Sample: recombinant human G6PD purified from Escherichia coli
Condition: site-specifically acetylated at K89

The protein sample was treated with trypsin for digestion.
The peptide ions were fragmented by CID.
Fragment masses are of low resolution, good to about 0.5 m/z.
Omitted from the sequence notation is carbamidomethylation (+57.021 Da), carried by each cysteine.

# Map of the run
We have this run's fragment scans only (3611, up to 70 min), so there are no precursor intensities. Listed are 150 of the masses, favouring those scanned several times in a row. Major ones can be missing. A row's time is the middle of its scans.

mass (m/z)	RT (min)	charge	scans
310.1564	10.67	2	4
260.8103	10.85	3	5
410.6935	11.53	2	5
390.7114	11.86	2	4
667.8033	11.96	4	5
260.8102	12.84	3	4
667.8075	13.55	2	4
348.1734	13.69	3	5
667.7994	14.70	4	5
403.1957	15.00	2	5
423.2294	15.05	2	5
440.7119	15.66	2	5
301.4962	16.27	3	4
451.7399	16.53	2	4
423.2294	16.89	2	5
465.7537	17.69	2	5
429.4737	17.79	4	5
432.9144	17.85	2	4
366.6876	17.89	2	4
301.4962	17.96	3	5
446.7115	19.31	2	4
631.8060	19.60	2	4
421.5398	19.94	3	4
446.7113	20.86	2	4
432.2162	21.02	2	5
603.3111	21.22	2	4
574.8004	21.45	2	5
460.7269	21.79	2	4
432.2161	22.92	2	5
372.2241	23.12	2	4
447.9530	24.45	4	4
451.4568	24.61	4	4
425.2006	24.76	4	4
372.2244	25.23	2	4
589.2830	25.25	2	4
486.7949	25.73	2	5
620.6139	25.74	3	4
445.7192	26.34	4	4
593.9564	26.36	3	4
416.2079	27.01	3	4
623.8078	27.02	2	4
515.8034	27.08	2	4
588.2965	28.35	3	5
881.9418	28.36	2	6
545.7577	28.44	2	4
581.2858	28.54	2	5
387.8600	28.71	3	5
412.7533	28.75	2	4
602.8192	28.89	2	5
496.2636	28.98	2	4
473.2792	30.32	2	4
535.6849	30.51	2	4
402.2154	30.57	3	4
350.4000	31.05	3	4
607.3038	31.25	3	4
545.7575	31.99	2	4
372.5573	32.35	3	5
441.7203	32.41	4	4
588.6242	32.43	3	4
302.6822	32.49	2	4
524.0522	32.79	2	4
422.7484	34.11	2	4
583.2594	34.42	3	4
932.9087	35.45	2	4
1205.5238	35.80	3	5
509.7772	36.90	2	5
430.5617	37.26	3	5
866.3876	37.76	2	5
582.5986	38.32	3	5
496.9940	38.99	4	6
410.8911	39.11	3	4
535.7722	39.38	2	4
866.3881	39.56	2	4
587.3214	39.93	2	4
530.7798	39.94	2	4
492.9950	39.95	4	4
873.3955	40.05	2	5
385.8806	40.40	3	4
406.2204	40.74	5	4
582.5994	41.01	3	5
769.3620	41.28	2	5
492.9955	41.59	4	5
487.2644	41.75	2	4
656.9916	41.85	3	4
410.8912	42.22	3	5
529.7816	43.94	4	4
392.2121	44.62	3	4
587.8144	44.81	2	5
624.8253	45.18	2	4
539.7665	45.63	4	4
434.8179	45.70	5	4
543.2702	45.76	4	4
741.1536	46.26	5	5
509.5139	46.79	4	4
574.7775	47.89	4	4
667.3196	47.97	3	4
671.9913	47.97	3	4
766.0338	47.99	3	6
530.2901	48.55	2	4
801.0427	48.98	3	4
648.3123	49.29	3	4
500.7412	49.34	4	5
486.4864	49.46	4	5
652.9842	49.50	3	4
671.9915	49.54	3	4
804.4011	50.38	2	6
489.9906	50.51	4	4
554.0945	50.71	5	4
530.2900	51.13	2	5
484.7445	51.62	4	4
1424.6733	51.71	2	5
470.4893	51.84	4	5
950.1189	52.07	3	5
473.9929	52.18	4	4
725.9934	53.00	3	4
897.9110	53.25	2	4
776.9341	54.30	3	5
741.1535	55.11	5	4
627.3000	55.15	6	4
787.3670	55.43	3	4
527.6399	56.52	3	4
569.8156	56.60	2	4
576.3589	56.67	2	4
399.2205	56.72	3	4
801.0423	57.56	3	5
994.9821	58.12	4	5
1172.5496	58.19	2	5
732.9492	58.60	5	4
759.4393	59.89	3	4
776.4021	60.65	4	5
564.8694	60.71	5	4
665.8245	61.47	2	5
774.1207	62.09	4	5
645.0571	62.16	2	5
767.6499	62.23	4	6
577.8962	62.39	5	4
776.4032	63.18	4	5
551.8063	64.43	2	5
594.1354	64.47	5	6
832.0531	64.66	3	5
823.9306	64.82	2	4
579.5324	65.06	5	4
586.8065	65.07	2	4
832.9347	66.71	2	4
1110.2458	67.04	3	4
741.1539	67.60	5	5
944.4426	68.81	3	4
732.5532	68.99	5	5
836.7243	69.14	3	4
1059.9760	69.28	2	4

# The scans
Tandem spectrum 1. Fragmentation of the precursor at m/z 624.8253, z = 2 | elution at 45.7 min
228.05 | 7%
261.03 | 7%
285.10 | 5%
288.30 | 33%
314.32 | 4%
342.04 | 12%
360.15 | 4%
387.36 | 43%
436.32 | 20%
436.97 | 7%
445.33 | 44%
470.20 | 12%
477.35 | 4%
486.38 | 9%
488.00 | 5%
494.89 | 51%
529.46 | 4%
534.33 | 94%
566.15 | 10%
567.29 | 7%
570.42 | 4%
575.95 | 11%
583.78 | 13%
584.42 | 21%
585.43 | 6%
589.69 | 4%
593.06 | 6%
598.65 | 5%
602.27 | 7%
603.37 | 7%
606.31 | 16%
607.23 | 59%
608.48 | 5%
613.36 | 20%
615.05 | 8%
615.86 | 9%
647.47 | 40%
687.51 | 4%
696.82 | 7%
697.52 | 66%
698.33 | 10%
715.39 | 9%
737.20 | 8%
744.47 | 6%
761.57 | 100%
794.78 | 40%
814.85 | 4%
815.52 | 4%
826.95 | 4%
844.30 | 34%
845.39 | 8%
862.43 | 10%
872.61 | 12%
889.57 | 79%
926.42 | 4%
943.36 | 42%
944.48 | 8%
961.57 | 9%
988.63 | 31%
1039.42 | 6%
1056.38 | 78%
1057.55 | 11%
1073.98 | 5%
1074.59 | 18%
Peptide: EMVQNLM[Oxidation]VLR
Probability: 0.99
Other contenders: nothing close
From: Glucose-6-phosphate 1-dehydrogenase (G6PD, P11413)
Ion assignments: 288.30 = y2 +LR; 387.36 = y3 +V; 534.33 = y4 +M[Oxidation]; 647.47 = y5 +L; 761.57 = y6 +N; 889.57 = y7 +Q; 445.33 = y7++; 988.63 = y8 +V; 494.89 = y8++; 261.03 = b2 +EM; 360.15 = b3 +V; 602.27 = b5 +QN; 715.39 = b6 +L; 862.43 = b7 +M[Oxidation]; 961.57 = b8 +V; 1074.59 = b9 +L; 744.47 = y6-NH3; 872.61 = y7-NH3; 470.20 = b4-H2O; 687.51 = a6; 615.86 = p-H2O++

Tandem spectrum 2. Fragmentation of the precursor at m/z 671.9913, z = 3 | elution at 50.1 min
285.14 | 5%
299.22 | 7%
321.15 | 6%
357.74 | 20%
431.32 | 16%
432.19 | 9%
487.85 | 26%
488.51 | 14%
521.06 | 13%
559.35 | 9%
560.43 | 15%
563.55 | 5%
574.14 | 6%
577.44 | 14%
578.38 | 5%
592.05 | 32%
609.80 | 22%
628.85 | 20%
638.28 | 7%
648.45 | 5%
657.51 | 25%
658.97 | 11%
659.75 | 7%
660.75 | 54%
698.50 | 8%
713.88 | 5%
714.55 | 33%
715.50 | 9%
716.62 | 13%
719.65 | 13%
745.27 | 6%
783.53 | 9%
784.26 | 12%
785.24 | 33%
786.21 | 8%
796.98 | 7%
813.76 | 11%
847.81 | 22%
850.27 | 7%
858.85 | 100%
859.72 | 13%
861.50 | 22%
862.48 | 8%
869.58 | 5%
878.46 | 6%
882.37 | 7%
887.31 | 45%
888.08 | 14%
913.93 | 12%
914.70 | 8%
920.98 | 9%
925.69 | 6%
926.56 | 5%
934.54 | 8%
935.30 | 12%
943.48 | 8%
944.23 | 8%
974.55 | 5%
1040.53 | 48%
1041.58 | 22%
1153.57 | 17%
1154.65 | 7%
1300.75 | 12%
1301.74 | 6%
Peptide: EAGGGGVGGPGAKSAAQAAAQTNS
Probability: 0.60
Other contenders: nothing close
From: SERPINE1 mRNA-binding protein 1 (SERBP1, Q8NC51), if the peptide is right
Ion assignments: 321.15 = y3 +TNS; 861.50 = y9; 609.80 = y13++; 638.28 = y14++ +G; 1153.57 = b15; 577.44 = b15++; 783.53 = b20++; 847.81 = b21++ +Q; 862.48 = y9 iso1; 1154.65 = b15 iso1

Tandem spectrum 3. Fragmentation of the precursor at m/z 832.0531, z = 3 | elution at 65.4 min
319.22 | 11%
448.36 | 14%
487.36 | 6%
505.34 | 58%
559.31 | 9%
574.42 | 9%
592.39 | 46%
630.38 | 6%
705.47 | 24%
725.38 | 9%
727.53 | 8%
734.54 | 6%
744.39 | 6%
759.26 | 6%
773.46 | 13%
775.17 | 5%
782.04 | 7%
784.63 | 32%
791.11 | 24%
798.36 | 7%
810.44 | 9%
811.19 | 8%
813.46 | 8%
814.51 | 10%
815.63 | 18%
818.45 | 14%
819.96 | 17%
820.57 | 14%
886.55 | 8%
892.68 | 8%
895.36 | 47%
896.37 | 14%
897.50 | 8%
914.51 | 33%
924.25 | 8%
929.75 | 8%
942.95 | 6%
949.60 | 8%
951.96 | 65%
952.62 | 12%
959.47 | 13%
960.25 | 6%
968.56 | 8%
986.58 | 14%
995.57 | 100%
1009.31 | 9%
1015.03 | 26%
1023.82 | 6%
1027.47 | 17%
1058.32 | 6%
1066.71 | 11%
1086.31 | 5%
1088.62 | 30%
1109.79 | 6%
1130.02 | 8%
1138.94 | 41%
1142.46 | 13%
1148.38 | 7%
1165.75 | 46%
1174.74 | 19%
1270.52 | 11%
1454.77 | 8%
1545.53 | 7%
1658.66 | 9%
Peptide: AEGSDVANAVLDGADCIMLSGETAK
Probability: 0.99
Other contenders: nothing close
From: Pyruvate kinase PKM (PKM, P14618)
Ion assignments: 319.22 = y3 +TAK; 448.36 = y4 +E; 505.34 = y5 +G; 592.39 = y6 +S; 705.47 = y7 +L; 949.60 = y9 +IM; 734.54 = y14++; 791.11 = y15++ +L; 968.56 = y19++; 559.31 = b6; 630.38 = b7 +A; 744.39 = b8 +N; 914.51 = b10 +AV; 1027.47 = b11 +L; 1270.52 = b14 +DGA; 773.46 = b16++ +DC; 895.36 = b18++ +IM; 951.96 = b19++ +L; 995.57 = b20++ +S; 1088.62 = b22++ +GE; 1138.94 = b23++ +T; 1174.74 = b24++ +A; 487.36 = y5-H2O; 574.42 = y6-H2O; 818.45 = y8-H2O; 725.38 = y14-H2O++; 782.04 = y15-H2O++; 924.25 = y18-H2O++; 959.47 = y19-H2O++; 1009.31 = y20-H2O++; 1066.71 = y21-H2O++; 798.36 = b9-NH3; 942.95 = b19-H2O++; 986.58 = b20-H2O++; 1015.03 = b21-H2O++; 1130.02 = b23-H2O++; 1165.75 = b24-H2O++

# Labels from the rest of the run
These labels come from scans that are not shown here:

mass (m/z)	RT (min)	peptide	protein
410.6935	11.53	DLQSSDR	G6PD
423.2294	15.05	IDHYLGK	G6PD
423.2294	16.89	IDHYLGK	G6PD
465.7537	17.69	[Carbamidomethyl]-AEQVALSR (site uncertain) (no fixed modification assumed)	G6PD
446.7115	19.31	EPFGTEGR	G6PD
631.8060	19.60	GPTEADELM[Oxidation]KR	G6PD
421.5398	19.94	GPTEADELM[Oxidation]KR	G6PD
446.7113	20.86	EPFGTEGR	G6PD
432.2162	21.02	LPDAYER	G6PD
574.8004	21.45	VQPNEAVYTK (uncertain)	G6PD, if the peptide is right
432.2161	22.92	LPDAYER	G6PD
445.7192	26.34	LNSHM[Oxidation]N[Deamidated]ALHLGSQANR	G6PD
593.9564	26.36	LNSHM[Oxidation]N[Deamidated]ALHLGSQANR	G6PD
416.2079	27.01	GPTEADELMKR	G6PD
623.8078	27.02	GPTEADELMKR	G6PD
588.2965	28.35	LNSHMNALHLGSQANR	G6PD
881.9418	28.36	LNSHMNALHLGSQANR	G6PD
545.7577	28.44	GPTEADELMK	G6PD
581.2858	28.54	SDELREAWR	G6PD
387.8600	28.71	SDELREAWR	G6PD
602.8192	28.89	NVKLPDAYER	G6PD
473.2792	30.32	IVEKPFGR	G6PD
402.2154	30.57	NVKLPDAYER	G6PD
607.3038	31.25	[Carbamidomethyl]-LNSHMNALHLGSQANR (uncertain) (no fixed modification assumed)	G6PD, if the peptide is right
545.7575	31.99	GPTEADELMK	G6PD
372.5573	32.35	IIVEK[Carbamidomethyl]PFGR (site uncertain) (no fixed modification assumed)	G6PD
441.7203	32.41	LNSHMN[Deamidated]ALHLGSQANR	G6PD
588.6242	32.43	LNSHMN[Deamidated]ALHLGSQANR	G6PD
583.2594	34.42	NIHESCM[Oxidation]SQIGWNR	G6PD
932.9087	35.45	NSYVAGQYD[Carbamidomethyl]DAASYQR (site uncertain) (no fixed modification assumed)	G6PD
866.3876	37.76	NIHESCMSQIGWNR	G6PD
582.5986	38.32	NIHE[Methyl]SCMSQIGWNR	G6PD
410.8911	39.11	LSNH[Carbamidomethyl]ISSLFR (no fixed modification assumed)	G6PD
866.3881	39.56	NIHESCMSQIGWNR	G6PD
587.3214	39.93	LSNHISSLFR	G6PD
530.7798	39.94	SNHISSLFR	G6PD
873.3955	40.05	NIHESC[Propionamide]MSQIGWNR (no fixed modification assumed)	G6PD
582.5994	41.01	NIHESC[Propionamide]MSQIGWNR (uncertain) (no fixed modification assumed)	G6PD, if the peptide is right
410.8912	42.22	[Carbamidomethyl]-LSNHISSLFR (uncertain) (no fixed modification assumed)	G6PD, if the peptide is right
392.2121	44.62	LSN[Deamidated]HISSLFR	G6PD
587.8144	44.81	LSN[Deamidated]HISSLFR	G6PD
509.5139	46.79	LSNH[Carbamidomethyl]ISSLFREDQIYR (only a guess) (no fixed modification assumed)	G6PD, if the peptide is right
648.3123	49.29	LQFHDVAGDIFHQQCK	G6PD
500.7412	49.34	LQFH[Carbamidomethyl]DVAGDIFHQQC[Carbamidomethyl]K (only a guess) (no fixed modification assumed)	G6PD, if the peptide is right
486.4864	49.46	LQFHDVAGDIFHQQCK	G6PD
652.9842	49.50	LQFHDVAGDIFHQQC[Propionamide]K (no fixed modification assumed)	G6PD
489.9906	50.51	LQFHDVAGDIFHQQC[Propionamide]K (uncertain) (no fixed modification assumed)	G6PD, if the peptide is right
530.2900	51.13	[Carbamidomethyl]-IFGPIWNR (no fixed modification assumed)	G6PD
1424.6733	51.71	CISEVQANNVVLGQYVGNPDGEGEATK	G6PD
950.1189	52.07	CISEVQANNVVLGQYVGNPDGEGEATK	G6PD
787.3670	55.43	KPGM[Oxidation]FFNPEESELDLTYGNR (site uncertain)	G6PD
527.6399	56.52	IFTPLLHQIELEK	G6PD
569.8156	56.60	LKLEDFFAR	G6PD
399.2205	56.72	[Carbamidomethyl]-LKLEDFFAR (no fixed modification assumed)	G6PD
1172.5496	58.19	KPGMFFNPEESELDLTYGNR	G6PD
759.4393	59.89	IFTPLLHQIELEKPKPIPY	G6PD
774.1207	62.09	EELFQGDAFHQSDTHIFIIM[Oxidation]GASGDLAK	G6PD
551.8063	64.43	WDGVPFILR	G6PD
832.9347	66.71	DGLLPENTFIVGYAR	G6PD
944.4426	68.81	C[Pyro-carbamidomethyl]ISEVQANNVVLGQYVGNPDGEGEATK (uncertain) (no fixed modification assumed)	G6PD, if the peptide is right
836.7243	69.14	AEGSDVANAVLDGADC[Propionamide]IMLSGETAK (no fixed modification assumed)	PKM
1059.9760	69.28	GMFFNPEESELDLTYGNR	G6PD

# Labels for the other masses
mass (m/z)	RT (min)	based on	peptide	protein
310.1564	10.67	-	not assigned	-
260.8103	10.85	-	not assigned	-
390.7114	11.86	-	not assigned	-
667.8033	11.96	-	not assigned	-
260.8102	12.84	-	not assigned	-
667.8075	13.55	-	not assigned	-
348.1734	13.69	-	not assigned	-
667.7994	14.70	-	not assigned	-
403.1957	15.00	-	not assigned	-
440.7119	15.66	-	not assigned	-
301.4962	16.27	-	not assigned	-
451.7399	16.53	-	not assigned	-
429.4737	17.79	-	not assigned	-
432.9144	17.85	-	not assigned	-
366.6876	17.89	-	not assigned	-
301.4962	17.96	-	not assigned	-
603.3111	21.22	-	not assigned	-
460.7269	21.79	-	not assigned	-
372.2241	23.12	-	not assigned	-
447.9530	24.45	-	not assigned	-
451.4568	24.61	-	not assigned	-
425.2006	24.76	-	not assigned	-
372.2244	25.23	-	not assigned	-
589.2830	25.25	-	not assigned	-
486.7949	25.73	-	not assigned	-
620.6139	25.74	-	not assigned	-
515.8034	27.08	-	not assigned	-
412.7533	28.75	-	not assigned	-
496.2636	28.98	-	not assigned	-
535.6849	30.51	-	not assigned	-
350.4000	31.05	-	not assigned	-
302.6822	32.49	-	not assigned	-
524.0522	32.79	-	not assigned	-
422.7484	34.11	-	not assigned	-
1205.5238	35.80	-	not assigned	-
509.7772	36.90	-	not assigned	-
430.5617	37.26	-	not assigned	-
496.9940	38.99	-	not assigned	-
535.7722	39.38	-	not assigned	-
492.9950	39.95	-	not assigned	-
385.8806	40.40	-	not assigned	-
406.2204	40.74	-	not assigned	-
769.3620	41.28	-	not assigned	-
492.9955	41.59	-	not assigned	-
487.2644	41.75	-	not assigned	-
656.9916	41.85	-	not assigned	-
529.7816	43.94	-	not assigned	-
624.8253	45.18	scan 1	EMVQNLM[Oxidation]VLR	G6PD
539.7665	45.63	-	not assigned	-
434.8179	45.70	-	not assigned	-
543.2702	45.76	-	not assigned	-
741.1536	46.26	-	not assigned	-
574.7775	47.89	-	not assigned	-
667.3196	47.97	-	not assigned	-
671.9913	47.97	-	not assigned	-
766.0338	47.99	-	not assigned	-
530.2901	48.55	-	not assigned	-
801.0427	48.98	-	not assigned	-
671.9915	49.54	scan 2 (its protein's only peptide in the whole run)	EAGGGGVGGPGAKSAAQAAAQTNS (uncertain)	SERBP1, if the peptide is right (rests on one peptide)
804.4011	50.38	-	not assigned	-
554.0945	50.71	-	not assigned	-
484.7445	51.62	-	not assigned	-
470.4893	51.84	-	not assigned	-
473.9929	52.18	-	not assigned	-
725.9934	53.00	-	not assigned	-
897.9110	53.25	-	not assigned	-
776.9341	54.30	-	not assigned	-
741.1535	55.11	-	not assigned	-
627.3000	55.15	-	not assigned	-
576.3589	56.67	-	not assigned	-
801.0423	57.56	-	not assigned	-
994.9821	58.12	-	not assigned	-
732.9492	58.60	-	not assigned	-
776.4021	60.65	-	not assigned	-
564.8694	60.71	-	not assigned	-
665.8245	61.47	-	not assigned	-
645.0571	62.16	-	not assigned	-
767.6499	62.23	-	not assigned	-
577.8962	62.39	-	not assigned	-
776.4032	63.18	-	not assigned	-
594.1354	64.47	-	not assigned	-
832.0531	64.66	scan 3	AEGSDVANAVLDGADCIMLSGETAK	PKM
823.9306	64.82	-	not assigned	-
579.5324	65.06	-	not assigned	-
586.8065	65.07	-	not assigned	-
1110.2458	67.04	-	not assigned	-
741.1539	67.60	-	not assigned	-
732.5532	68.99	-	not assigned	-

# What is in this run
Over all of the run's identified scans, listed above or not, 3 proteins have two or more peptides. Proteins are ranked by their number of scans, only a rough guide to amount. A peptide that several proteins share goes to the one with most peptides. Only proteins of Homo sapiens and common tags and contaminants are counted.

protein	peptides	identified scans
Glucose-6-phosphate 1-dehydrogenase (G6PD, P11413)	91	1271
Pyruvate kinase PKM (PKM, P14618)	2	40
Trypsin (P00761, Sus scrofa), a common contaminant	4	17